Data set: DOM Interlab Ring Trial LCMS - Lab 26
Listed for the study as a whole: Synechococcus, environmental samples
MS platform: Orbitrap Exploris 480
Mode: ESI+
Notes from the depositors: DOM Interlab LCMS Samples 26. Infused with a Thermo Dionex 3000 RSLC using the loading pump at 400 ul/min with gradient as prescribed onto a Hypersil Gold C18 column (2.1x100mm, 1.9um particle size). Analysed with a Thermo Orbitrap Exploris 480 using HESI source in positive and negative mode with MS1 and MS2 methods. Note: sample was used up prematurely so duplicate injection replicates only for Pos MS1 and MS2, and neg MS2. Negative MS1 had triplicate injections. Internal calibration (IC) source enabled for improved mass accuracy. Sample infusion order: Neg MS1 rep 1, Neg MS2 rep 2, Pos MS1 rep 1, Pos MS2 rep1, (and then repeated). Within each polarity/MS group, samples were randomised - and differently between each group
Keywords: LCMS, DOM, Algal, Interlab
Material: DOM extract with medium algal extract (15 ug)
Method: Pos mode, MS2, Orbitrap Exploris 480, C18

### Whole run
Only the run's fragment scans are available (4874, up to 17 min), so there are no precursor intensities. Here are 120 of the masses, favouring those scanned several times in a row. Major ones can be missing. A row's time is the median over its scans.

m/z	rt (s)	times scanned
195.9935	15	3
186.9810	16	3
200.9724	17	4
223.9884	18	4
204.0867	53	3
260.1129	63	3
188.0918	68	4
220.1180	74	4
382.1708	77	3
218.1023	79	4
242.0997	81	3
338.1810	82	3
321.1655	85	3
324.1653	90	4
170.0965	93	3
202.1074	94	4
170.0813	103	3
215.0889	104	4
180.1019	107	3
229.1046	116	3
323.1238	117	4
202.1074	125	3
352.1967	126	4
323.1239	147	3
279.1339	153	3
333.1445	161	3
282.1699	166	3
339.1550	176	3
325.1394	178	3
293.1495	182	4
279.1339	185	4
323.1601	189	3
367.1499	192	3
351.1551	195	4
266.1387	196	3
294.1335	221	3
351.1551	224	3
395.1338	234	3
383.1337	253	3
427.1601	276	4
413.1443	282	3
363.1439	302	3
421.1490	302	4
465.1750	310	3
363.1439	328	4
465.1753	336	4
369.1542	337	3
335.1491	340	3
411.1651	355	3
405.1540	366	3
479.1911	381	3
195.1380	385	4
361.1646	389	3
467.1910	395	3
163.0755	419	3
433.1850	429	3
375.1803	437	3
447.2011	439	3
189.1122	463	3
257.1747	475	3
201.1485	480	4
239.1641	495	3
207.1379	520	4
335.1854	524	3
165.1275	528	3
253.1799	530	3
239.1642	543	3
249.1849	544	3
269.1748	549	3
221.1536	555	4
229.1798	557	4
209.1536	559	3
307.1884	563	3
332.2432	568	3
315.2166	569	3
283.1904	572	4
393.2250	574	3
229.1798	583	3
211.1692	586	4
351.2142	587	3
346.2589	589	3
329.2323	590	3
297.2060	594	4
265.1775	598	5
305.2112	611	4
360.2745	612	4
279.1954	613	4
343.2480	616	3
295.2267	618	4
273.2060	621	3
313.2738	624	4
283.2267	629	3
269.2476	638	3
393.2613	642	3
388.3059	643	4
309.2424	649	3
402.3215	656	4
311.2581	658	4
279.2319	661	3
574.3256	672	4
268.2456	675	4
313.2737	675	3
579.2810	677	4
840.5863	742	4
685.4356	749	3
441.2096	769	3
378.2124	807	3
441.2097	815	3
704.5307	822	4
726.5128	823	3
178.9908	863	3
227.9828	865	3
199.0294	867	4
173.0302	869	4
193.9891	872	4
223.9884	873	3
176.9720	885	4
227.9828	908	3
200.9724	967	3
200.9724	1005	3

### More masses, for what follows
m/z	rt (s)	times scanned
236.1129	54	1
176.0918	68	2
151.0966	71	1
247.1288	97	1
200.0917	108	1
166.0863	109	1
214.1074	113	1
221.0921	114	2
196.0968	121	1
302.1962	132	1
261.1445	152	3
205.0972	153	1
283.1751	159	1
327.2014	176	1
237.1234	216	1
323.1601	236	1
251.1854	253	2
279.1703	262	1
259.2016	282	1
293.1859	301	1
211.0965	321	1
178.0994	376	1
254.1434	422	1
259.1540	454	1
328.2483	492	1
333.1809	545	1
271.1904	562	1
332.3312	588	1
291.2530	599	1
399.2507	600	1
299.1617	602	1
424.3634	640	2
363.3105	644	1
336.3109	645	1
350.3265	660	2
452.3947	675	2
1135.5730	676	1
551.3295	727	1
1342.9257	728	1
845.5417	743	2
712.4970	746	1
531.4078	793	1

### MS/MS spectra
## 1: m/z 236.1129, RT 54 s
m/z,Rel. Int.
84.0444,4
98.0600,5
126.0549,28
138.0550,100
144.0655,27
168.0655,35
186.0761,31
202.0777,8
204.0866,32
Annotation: Putatively Methyl 2-acetamido-2-deoxy-beta-D-glucopyranoside (C9H17NO6, [M+H]+): COC1OC(CO)C(O)C(O)C1NC(C)=O.
Peak assignments:
m/z 204.0866 C8H14NO5+ HexNAc oxonium
m/z 186.0761 C8H12NO4+
m/z 168.0655 C8H10NO3+
m/z 144.0655 C6H10NO3+ (C3H8O3 lost)
m/z 138.0550 C7H8NO2+
m/z 126.0549 C6H8NO2+

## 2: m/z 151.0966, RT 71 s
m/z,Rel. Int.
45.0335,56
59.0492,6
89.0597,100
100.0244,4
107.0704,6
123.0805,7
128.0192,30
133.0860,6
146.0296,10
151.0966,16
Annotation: [M+H]+ of C6H14O4, probably Triethylene glycol, OCCOCCOCCO. Likely class: Organooxygen compounds.
Peak assignments:
m/z 151.0966 precursor
m/z 133.0860 C6H13O3+ (H2O lost)
m/z 107.0704 C4H11O3+ (C2H4O lost)
m/z 89.0597 C4H9O2+ (*CCOCCO)
m/z 59.0492 C3H7O+ (C3H8O3 lost)
m/z 45.0335 C2H5O+
Possible structures for C6H14O4 [M+H]+ (probability):
Triethylene glycol, OCCOCCOCCO: 77%
none of these: 23%

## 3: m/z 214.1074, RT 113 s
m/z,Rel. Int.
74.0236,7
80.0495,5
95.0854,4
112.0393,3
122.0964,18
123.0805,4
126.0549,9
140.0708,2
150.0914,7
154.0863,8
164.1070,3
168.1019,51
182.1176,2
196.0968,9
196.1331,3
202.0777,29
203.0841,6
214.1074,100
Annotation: Tentatively kainic acid, C=C(C)C1CNC(C(=O)O)C1CC(=O)O or a related isomer (C10H15NO4, [M+H]+).
Peak assignments:
m/z 214.1074 precursor
m/z 196.0968 C10H14NO3+ (H2O lost)
m/z 168.1019 C9H14NO2+ (CH2O2 lost)
m/z 154.0863 C8H12NO2+ (C2H4O2 lost)
m/z 150.0914 C9H12NO+ (CH2O2 + H2O lost)
m/z 140.0708 C7H10NO2+ (C3H6O2 lost)
m/z 126.0549 C6H8NO2+ (C4H8O2 lost)
m/z 123.0805 C8H11O+ (C2H5NO3 lost)
m/z 122.0964 C8H12N+ (C2H4O4 lost)
m/z 112.0393 C5H6NO2+
m/z 95.0854 C7H11+
m/z 80.0495 C5H6N+
m/z 74.0236 C2H4NO2+
Possible structures for C10H15NO4 [M+H]+ (probability):
kainic acid, C=C(C)C1CNC(C(=O)O)C1CC(=O)O: 48%
CC1(C)OC(=O)CC2C(C(=O)O)NCC21: 7%
O=C(O)CC1C(C(=O)O)NCC1C1CC1: 5%
none of these: 40%

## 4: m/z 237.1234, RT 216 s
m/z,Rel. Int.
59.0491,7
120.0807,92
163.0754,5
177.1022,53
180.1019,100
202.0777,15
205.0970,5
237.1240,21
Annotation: [M+H]+ of C12H16N2O3; probably methyl (2S)-2-[(2-aminoacetyl)amino]-3-phenylpropanoate, COC(=O)C(Cc1ccccc1)NC(=O)CN or a near isomer. Likely class: Carboxylic acids and derivatives.
Peak assignments:
m/z 237.1240 precursor
m/z 205.0970 C11H13N2O2+ (CH4O lost)
m/z 180.1019 C10H14NO2+ (C2H3NO lost)
m/z 177.1022 C10H13N2O+ (C2H4O2 lost)
m/z 163.0754 C10H11O2+ (C2H6N2O lost)
m/z 120.0807 C8H10N+
m/z 59.0491 C3H7O+

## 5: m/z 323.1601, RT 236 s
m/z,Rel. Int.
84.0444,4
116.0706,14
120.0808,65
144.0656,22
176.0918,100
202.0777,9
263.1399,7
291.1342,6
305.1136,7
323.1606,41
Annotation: [M+H]+ of C16H22N2O5; probably COC(=O)CCC(NC(=O)C(N)Cc1ccccc1)C(=O)OC or a near isomer. Likely class: Carboxylic acids and derivatives.
Peak assignments:
m/z 323.1606 precursor
m/z 291.1342 C15H19N2O4+ (CH4O lost)
m/z 263.1399 C14H19N2O3+ (C2H4O2 lost)
m/z 176.0918 C7H14NO4+
m/z 144.0656 C6H10NO3+
m/z 120.0808 C8H10N+
m/z 116.0706 C5H10NO2+
m/z 84.0444 C4H6NO+

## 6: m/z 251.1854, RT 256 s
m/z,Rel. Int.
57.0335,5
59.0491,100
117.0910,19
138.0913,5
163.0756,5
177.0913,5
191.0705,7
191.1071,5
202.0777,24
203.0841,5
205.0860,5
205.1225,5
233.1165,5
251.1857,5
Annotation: [M+H]+ of C12H26O5; best candidate, uncertain: Tetrapropylene glycol, CC(O)COC(C)COC(C)COC(C)CO. Likely class: Organooxygen compounds.
Peak assignments:
m/z 251.1857 precursor
m/z 117.0910 C6H13O2+
m/z 59.0491 C3H7O+
m/z 57.0335 C3H5O+
Possible structures for C12H26O5 [M+H]+ (probability):
Tetrapropylene glycol, CC(O)COC(C)COC(C)COC(C)CO: 68%
CC(O)COC(C)COCC(C)OCC(C)O: 5%
none of these: 27%

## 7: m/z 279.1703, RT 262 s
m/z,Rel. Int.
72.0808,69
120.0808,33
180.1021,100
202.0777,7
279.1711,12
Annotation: Tentatively COC(=O)C(Cc1ccccc1)NC(=O)C(N)C(C)C or a related isomer (C15H22N2O3, [M+H]+). Likely class: Carboxylic acids and derivatives.
Peak assignments:
m/z 279.1711 precursor
m/z 180.1021 C10H14NO2+ (C5H9NO lost)
m/z 120.0808 C8H10N+
m/z 72.0808 C4H10N+

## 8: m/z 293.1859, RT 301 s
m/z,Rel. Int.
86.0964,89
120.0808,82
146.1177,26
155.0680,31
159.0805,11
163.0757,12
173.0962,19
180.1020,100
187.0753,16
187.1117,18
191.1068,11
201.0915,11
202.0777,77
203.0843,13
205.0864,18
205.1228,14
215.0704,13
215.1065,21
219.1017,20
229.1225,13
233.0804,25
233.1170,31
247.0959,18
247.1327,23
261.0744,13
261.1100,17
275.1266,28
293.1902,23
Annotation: Tentatively COC(=O)C(Cc1ccccc1)NC(=O)C(N)CC(C)C or a related isomer (C16H24N2O3, [M+H]+). Likely class: Carboxylic acids and derivatives.
Peak assignments:
m/z 247.1327 C15H19O3+ (CH6N2 lost)
m/z 233.1170 C14H17O3+ (C2H8N2 lost)
m/z 229.1225 C15H17O2+
m/z 219.1017 C13H15O3+ (C3H10N2 lost)
m/z 215.1065 C14H15O2+
m/z 205.1228 C13H17O2+ (C3H8N2O lost)
m/z 205.0864 C12H13O3+ (C4H12N2 lost)
m/z 201.0915 C13H13O2+
m/z 191.1068 C12H15O2+
m/z 187.1117 C13H15O+
m/z 180.1020 C10H14NO2+
m/z 173.0962 C12H13O+
m/z 163.0757 C10H11O2+
m/z 159.0805 C11H11O+
m/z 146.1177 C7H16NO2+
m/z 120.0808 C8H10N+
m/z 86.0964 C5H12N+
Possible structures for C16H24N2O3 [M+H]+ (probability):
COC(=O)C(Cc1ccccc1)NC(=O)C(N)CC(C)C: 23%
none of these: 77%

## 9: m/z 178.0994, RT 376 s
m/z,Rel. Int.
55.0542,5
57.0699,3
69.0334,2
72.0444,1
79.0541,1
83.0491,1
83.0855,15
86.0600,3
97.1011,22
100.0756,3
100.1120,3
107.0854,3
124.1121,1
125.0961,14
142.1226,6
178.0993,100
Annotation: [M+H]+ of C8H16ClNO; best candidate, uncertain: 8-chlorooctanamide, NC(=O)CCCCCCCCl. Likely class: Fatty Acyls.
Peak assignments:
m/z 178.0993 precursor
m/z 142.1226 C8H16NO+ (HCl lost)
m/z 124.1121 C8H14N+
m/z 100.1120 C6H14N+ (C2H3ClO lost)
m/z 100.0756 C5H10NO+ (C3H7Cl lost)
m/z 97.1011 C7H13+ (CH4ClNO lost)
m/z 86.0600 C4H8NO+ (C4H9Cl lost)
m/z 83.0855 C6H11+ (C2H6ClNO lost)
m/z 83.0491 C5H7O+
m/z 79.0541 C6H7+
m/z 72.0444 C3H6NO+
m/z 69.0334 C4H5O+
m/z 57.0699 C4H9+
m/z 55.0542 C4H7+
Possible structures for C8H16ClNO [M+H]+ (probability):
8-chlorooctanamide, NC(=O)CCCCCCCCl: 63%
none of these: 37%

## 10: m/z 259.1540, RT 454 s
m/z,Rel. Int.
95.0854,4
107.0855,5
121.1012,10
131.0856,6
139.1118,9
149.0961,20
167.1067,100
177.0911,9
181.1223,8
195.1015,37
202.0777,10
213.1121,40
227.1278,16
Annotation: Tentatively dimethyl 4-oxoundecanedioate, COC(=O)CCCCCCC(=O)CCC(=O)OC or a related isomer (C13H22O5, [M+H]+).
Peak assignments:
m/z 227.1278 C12H19O4+ (CH4O lost)
m/z 213.1121 C11H17O4+ (C2H6O lost)
m/z 195.1015 C11H15O3+
m/z 181.1223 C11H17O2+ (C2H6O3 lost)
m/z 177.0911 C11H13O2+
m/z 167.1067 C10H15O2+ (C3H8O3 lost)
m/z 149.0961 C10H13O+
m/z 139.1118 C9H15O+
m/z 131.0856 C10H11+
m/z 121.1012 C9H13+
m/z 107.0855 C8H11+
m/z 95.0854 C7H11+
Possible structures for C13H22O5 [M+H]+ (probability):
dimethyl 4-oxoundecanedioate, COC(=O)CCCCCCC(=O)CCC(=O)OC: 14%
none of these: 86%

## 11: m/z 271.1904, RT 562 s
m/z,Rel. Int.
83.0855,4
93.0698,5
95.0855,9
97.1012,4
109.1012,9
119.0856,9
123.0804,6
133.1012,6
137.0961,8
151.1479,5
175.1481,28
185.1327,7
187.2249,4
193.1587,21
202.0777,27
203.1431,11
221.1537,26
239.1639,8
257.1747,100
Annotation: Tentatively the lipid FA 14:2;O2 methyl ester (C15H26O4, [M+H]+).
Peak assignments:
m/z 257.1747 C14H25O4+ (CH2 lost)
m/z 239.1639 C14H23O3+ (CH4O lost)
m/z 221.1537 C14H21O2+
m/z 203.1431 C14H19O+
m/z 193.1587 C13H21O+ (C2H6O3 lost)
m/z 185.1327 C14H17+
m/z 175.1481 C13H19+
m/z 151.1479 C11H19+
m/z 137.0961 C9H13O+
m/z 133.1012 C10H13+
m/z 123.0804 C8H11O+
m/z 119.0856 C9H11+
m/z 109.1012 C8H13+
m/z 97.1012 C7H13+
m/z 95.0855 C7H11+
m/z 93.0698 C7H9+
m/z 83.0855 C6H11+

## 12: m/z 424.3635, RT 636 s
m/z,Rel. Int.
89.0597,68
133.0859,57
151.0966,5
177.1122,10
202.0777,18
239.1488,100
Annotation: [M+NH4]+ of C22H46O6; probably Laureth-5, CCCCCCCCCCCCOCCOCCOCCOCCOCCO or a near isomer. Likely class: Organooxygen compounds.
Peak assignments:
m/z 239.1488 C10H23O6+
m/z 151.0966 C6H15O4+
Possible structures for C22H46O6 [M+NH4]+ (probability):
Laureth-5, CCCCCCCCCCCCOCCOCCOCCOCCOCCO: 48%
CCCCCCCCCCC(C)OCCOCCOCCOCCOCCO: 17%
CCCCCCCCCC(CC)OCCOCCOCCOCCOCCO: 9%
CCCCCCCC(CCCC)OCCOCCOCCOCCOCCO: 4%
none of these: 22%

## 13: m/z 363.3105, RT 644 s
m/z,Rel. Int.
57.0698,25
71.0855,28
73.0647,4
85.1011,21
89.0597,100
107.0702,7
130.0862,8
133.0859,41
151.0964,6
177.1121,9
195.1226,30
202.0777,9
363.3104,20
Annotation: [M+H]+, C20H42O5, C(CCCCCCC)CCCCOCCOCCOCCOCCO, 3,6,9,12-Tetraoxatetracosan-1-ol [level 2] The spectrum does not place double bonds or branches.
Peak assignments:
m/z 363.3104 precursor
m/z 195.1226 C8H19O5+
m/z 151.0964 C6H15O4+
m/z 107.0702 C4H11O3+
m/z 85.1011 C6H13+
m/z 73.0647 C4H9O+
m/z 71.0855 C5H11+
m/z 57.0698 C4H9+

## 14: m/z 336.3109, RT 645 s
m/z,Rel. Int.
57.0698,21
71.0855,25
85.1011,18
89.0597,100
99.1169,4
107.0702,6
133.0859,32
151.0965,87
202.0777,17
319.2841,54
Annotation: [M+NH4]+ of C18H38O4; probably Triethylene Glycol Monododecyl Ether, CCCCCCCCCCCCOCCOCCOCCO or a near isomer.
Peak assignments:
m/z 319.2841 C18H39O4+ (NH3 lost)
m/z 151.0965 C6H15O4+
m/z 107.0702 C4H11O3+
m/z 99.1169 C7H15+
m/z 85.1011 C6H13+
m/z 71.0855 C5H11+
m/z 57.0698 C4H9+

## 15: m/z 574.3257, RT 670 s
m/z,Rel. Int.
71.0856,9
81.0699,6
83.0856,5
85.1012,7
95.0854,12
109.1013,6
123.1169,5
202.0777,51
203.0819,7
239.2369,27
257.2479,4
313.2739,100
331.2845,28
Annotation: Tentatively the lipid SQMG 16:0 (C25H48O11S, [M+NH4]+).
Peak assignments:
m/z 331.2845 C19H39O4+
m/z 313.2739 C19H37O3+
m/z 257.2479 C16H33O2+
m/z 239.2369 C16H31O+
m/z 123.1169 C9H15+
m/z 109.1013 C8H13+
m/z 95.0854 C7H11+
m/z 85.1012 C6H13+
m/z 83.0856 C6H11+
m/z 81.0699 C6H9+
m/z 71.0856 C5H11+

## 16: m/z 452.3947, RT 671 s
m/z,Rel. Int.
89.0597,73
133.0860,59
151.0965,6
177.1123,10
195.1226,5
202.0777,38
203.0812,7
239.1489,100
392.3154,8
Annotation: [M+NH4]+ of C24H50O6; probably CCCCCCCCCCCCCCOCCOCCOCCOCCOCCO or a near isomer. Likely class: Organooxygen compounds.
Peak assignments:
m/z 239.1489 C10H23O6+
m/z 195.1226 C8H19O5+
m/z 151.0965 C6H15O4+

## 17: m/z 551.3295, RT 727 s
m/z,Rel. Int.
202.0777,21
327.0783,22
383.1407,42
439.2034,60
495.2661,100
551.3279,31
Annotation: [M+H]+ of C34H47O4P; best candidate, uncertain: bis(2,4-ditert-butylphenyl) phenyl phosphate, CC(C)(C)c1ccc(OP(=O)(Oc2ccccc2)Oc2ccc(C(C)(C)C)cc2C(C)(C)C)c(C(C)(C)C)c1. Likely class: Organic phosphoric acids and derivatives.
Peak assignments:
m/z 551.3279 precursor
m/z 495.2661 C30H40O4P+ (C4H8 lost)
m/z 439.2034 C26H32O4P+
m/z 383.1407 C22H24O4P+
m/z 327.0783 C18H16O4P+
Possible structures for C34H47O4P [M+H]+ (probability):
bis(2,4-ditert-butylphenyl) phenyl phosphate, CC(C)(C)c1ccc(OP(=O)(Oc2ccccc2)Oc2ccc(C(C)(C)C)cc2C(C)(C)C)c(C(C)(C)C)c1: 54%
none of these: 46%

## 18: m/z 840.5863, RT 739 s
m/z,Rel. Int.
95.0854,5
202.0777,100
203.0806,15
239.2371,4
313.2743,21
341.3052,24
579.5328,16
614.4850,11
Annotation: SQDG 16:0_18:0, C43H82O12S, [M+NH4]+; sulfoquinovosyldiacylglycerol by its class-specific fragments. The spectrum gives chain length, not branching or attachment site.
Peak assignments:
m/z 341.3052 C21H41O3+
m/z 313.2743 C19H37O3+
m/z 239.2371 C16H31O+
m/z 95.0854 C7H11+

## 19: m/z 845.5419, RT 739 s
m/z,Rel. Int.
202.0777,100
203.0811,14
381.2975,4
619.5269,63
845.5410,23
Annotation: Comes out with scan 18, and together they fit one molecule, C43H82O12S, as [M+NH4]+ there and [M+Na]+ here. Lipid SQDG 34:0 (C43H82O12S, [M+Na]+); chains and positions are not fixed. This ion alone may not settle the call.
Peak assignments:
m/z 845.5410 precursor
m/z 619.5269 C37H72NaO5+
m/z 381.2975 C21H42NaO4+

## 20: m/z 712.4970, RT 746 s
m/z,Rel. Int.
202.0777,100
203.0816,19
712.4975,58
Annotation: Likely the lipid HexCer 31:1;O4 (C37H71NO10, [M+Na]+). This ion alone may not settle the call.

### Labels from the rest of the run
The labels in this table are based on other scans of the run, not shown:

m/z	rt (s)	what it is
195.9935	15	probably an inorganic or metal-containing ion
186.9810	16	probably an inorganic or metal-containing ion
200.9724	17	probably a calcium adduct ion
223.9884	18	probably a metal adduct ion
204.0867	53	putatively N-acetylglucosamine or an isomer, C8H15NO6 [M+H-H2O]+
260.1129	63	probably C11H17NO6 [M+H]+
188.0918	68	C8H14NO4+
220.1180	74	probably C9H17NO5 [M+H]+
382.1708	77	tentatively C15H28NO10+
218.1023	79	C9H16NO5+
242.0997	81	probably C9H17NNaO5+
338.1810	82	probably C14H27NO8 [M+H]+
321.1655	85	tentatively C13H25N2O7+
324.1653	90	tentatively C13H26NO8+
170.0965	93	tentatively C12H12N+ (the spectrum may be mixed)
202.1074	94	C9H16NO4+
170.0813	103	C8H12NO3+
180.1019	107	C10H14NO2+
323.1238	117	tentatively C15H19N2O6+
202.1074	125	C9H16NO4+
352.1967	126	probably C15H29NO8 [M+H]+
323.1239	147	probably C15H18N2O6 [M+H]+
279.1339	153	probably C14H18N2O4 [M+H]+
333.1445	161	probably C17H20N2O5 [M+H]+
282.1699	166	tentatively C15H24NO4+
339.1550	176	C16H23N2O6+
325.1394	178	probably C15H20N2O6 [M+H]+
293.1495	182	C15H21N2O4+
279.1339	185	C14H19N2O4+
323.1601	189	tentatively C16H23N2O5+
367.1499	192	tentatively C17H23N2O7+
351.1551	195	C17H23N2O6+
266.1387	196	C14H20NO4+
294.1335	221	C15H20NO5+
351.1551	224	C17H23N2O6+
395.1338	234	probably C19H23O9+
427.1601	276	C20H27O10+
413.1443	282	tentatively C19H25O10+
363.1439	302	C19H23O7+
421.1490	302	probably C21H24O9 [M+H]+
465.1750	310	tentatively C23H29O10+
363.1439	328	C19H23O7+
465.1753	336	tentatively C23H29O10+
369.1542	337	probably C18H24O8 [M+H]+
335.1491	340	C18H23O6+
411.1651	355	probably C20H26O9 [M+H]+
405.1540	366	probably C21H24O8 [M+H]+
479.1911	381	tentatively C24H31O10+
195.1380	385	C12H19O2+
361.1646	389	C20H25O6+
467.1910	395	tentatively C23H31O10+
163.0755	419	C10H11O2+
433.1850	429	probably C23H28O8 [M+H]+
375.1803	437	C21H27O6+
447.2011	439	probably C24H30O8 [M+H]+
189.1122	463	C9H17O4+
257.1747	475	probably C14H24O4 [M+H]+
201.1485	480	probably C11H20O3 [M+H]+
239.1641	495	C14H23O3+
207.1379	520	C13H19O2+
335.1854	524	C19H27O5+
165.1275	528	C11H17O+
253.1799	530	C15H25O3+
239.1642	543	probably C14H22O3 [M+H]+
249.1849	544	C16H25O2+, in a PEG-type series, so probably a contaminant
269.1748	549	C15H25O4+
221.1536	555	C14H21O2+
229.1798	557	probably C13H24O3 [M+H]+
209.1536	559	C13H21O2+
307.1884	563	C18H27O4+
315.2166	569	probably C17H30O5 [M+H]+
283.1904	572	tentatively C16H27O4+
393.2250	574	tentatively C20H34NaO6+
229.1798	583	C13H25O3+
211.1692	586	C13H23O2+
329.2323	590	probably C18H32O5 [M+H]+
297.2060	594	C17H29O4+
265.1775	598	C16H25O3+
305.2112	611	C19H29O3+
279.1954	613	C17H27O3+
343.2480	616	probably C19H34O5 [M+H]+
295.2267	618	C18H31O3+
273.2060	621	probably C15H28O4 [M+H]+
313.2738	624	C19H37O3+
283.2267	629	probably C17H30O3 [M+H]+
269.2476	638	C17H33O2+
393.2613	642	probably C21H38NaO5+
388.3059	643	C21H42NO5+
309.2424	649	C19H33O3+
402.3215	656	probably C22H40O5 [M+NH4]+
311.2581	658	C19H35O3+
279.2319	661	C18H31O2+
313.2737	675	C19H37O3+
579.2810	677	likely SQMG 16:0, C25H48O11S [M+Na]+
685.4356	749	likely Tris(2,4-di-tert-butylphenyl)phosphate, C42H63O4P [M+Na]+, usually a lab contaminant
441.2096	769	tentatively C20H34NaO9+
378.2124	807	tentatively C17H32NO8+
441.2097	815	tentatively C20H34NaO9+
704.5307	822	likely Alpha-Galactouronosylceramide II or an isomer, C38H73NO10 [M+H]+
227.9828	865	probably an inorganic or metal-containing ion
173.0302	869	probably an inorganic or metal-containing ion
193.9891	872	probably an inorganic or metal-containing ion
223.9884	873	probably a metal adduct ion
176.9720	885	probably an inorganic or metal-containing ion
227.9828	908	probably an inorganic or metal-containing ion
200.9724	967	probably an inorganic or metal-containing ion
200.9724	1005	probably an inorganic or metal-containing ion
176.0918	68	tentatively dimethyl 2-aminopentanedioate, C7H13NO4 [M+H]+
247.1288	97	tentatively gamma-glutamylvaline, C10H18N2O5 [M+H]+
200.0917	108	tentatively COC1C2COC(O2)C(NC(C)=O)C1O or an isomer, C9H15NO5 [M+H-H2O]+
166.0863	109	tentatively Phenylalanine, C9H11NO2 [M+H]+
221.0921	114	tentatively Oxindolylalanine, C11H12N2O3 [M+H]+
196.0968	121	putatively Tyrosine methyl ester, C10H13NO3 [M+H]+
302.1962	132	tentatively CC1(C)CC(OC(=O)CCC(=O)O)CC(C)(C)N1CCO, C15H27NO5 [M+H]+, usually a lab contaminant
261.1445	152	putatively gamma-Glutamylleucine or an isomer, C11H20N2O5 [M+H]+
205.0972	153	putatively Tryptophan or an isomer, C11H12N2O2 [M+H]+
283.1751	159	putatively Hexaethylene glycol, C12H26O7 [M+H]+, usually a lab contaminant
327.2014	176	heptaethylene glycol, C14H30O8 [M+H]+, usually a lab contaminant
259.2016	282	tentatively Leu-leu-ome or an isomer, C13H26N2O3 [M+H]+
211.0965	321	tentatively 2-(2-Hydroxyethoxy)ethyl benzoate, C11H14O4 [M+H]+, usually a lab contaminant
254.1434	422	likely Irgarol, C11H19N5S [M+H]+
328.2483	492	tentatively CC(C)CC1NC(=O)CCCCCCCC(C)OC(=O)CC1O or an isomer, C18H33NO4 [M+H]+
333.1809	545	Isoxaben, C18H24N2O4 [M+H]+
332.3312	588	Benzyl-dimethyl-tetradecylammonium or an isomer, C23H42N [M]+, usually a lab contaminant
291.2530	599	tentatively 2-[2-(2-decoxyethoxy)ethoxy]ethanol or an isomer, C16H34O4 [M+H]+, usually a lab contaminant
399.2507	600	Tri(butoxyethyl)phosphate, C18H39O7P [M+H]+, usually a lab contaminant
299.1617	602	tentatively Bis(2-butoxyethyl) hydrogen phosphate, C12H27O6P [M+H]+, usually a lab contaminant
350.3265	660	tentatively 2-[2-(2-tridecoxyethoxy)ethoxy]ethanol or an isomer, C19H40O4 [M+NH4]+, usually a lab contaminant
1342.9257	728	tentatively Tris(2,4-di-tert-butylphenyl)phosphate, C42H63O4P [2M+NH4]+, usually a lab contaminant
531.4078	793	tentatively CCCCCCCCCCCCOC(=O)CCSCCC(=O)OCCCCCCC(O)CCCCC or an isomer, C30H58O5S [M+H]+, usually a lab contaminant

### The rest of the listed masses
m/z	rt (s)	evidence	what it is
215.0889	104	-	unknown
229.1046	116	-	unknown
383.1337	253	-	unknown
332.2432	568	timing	probably [M+NH4]+ of the molecule that gives 315.2166 (C17H30O5)
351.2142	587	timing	probably [M+Na]+ of the molecule that gives 329.2323 (C18H32O5)
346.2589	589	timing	probably [M+NH4]+ of the molecule that gives 329.2323 (C18H32O5)
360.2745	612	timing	probably [M+NH4]+ of the molecule that gives 343.2480 (C19H34O5)
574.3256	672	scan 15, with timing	probably [M+NH4]+ of the molecule that gives 579.2810 (likely SQMG 16:0)
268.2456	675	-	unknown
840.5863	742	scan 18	SQDG 16:0_18:0, C43H82O12S [M+NH4]+
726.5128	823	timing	probably [M+Na]+ of the molecule that gives 704.5307 (likely Alpha-Galactouronosylceramide II or an isomer)
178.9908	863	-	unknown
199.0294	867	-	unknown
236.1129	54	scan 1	putatively Methyl 2-acetamido-2-deoxy-beta-D-glucopyranoside, C9H17NO6 [M+H]+
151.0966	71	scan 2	likely Triethylene glycol, C6H14O4 [M+H]+, usually a lab contaminant
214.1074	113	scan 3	tentatively kainic acid or an isomer, C10H15NO4 [M+H]+
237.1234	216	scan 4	likely methyl (2S)-2-[(2-aminoacetyl)amino]-3-phenylpropanoate or an isomer, C12H16N2O3 [M+H]+
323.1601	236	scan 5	likely COC(=O)CCC(NC(=O)C(N)Cc1ccccc1)C(=O)OC or an isomer, C16H22N2O5 [M+H]+
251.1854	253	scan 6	tentatively Tetrapropylene glycol, C12H26O5 [M+H]+, usually a lab contaminant
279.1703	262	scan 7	tentatively COC(=O)C(Cc1ccccc1)NC(=O)C(N)C(C)C or an isomer, C15H22N2O3 [M+H]+
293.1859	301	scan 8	tentatively COC(=O)C(Cc1ccccc1)NC(=O)C(N)CC(C)C or an isomer, C16H24N2O3 [M+H]+
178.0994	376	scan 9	tentatively 8-chlorooctanamide, C8H16ClNO [M+H]+
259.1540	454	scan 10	tentatively dimethyl 4-oxoundecanedioate or an isomer, C13H22O5 [M+H]+
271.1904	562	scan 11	tentatively FA 14:2;O2 methyl ester, C15H26O4 [M+H]+
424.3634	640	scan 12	likely Laureth-5 or an isomer, C22H46O6 [M+NH4]+, usually a lab contaminant
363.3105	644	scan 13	putatively 3,6,9,12-Tetraoxatetracosan-1-ol or an isomer, C20H42O5 [M+H]+, usually a lab contaminant
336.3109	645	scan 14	likely Triethylene Glycol Monododecyl Ether or an isomer, C18H38O4 [M+NH4]+, usually a lab contaminant
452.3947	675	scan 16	likely CCCCCCCCCCCCCCOCCOCCOCCOCCOCCO or an isomer, C24H50O6 [M+NH4]+, usually a lab contaminant
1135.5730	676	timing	probably [2M+Na]+ of the molecule that gives 579.2810 (likely SQMG 16:0)
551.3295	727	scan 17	tentatively bis(2,4-ditert-butylphenyl) phenyl phosphate, C34H47O4P [M+H]+, usually a lab contaminant
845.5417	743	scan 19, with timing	probably [M+Na]+ of the molecule that gives 840.5863 (SQDG 16:0_18:0)
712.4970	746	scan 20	likely HexCer 31:1;O4, C37H71NO10 [M+Na]+

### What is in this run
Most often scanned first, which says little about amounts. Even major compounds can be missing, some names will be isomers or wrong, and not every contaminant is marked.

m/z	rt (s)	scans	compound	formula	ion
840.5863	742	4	SQDG 16:0_18:0	C43H82O12S	[M+NH4]+
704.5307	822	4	likely Alpha-Galactouronosylceramide II or an isomer	C38H73NO10	[M+H]+
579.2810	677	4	likely SQMG 16:0	C25H48O11S	[M+Na]+
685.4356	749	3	likely Tris(2,4-di-tert-butylphenyl)phosphate, usually a lab contaminant	C42H63O4P	[M+Na]+
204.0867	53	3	putatively N-acetylglucosamine or an isomer	C8H15NO6	[M+H-H2O]+
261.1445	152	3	putatively gamma-Glutamylleucine or an isomer	C11H20N2O5	[M+H]+
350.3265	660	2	tentatively 2-[2-(2-tridecoxyethoxy)ethoxy]ethanol or an isomer, usually a lab contaminant	C19H40O4	[M+NH4]+
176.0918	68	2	tentatively dimethyl 2-aminopentanedioate	C7H13NO4	[M+H]+
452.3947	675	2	likely CCCCCCCCCCCCCCOCCOCCOCCOCCOCCO or an isomer, usually a lab contaminant	C24H50O6	[M+NH4]+
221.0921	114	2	tentatively Oxindolylalanine	C11H12N2O3	[M+H]+
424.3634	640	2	likely Laureth-5 or an isomer, usually a lab contaminant	C22H46O6	[M+NH4]+
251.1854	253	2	tentatively Tetrapropylene glycol, usually a lab contaminant	C12H26O5	[M+H]+
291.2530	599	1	tentatively 2-[2-(2-decoxyethoxy)ethoxy]ethanol or an isomer, usually a lab contaminant	C16H34O4	[M+H]+
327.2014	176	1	heptaethylene glycol, usually a lab contaminant	C14H30O8	[M+H]+
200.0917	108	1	tentatively COC1C2COC(O2)C(NC(C)=O)C1O or an isomer	C9H15NO5	[M+H-H2O]+
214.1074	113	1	tentatively kainic acid or an isomer	C10H15NO4	[M+H]+
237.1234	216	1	likely methyl (2S)-2-[(2-aminoacetyl)amino]-3-phenylpropanoate or an isomer	C12H16N2O3	[M+H]+
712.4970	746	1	likely HexCer 31:1;O4	C37H71NO10	[M+Na]+
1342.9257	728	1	tentatively Tris(2,4-di-tert-butylphenyl)phosphate, usually a lab contaminant	C42H63O4P	[2M+NH4]+
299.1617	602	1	tentatively Bis(2-butoxyethyl) hydrogen phosphate, usually a lab contaminant	C12H27O6P	[M+H]+
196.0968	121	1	putatively Tyrosine methyl ester	C10H13NO3	[M+H]+
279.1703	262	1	tentatively COC(=O)C(Cc1ccccc1)NC(=O)C(N)C(C)C or an isomer	C15H22N2O3	[M+H]+
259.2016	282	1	tentatively Leu-leu-ome or an isomer	C13H26N2O3	[M+H]+
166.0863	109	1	tentatively Phenylalanine	C9H11NO2	[M+H]+
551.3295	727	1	tentatively bis(2,4-ditert-butylphenyl) phenyl phosphate, usually a lab contaminant	C34H47O4P	[M+H]+
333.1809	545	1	Isoxaben	C18H24N2O4	[M+H]+
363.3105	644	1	putatively 3,6,9,12-Tetraoxatetracosan-1-ol or an isomer, usually a lab contaminant	C20H42O5	[M+H]+
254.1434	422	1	likely Irgarol	C11H19N5S	[M+H]+
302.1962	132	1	tentatively CC1(C)CC(OC(=O)CCC(=O)O)CC(C)(C)N1CCO, usually a lab contaminant	C15H27NO5	[M+H]+
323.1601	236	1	likely COC(=O)CCC(NC(=O)C(N)Cc1ccccc1)C(=O)OC or an isomer	C16H22N2O5	[M+H]+
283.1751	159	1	putatively Hexaethylene glycol, usually a lab contaminant	C12H26O7	[M+H]+
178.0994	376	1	tentatively 8-chlorooctanamide	C8H16ClNO	[M+H]+
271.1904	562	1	tentatively FA 14:2;O2 methyl ester	C15H26O4	[M+H]+
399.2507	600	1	Tri(butoxyethyl)phosphate, usually a lab contaminant	C18H39O7P	[M+H]+
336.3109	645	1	likely Triethylene Glycol Monododecyl Ether or an isomer, usually a lab contaminant	C18H38O4	[M+NH4]+
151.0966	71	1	likely Triethylene glycol, usually a lab contaminant	C6H14O4	[M+H]+
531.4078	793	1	tentatively CCCCCCCCCCCCOC(=O)CCSCCC(=O)OCCCCCCC(O)CCCCC or an isomer, usually a lab contaminant	C30H58O5S	[M+H]+
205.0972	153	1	putatively Tryptophan or an isomer	C11H12N2O2	[M+H]+
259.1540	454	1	tentatively dimethyl 4-oxoundecanedioate or an isomer	C13H22O5	[M+H]+
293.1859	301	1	tentatively COC(=O)C(Cc1ccccc1)NC(=O)C(N)CC(C)C or an isomer	C16H24N2O3	[M+H]+
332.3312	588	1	Benzyl-dimethyl-tetradecylammonium or an isomer, usually a lab contaminant	C23H42N	[M]+
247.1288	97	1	tentatively gamma-glutamylvaline	C10H18N2O5	[M+H]+
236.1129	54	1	putatively Methyl 2-acetamido-2-deoxy-beta-D-glucopyranoside	C9H17NO6	[M+H]+
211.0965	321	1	tentatively 2-(2-Hydroxyethoxy)ethyl benzoate, usually a lab contaminant	C11H14O4	[M+H]+
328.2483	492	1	tentatively CC(C)CC1NC(=O)CCCCCCCC(C)OC(=O)CC1O or an isomer	C18H33NO4	[M+H]+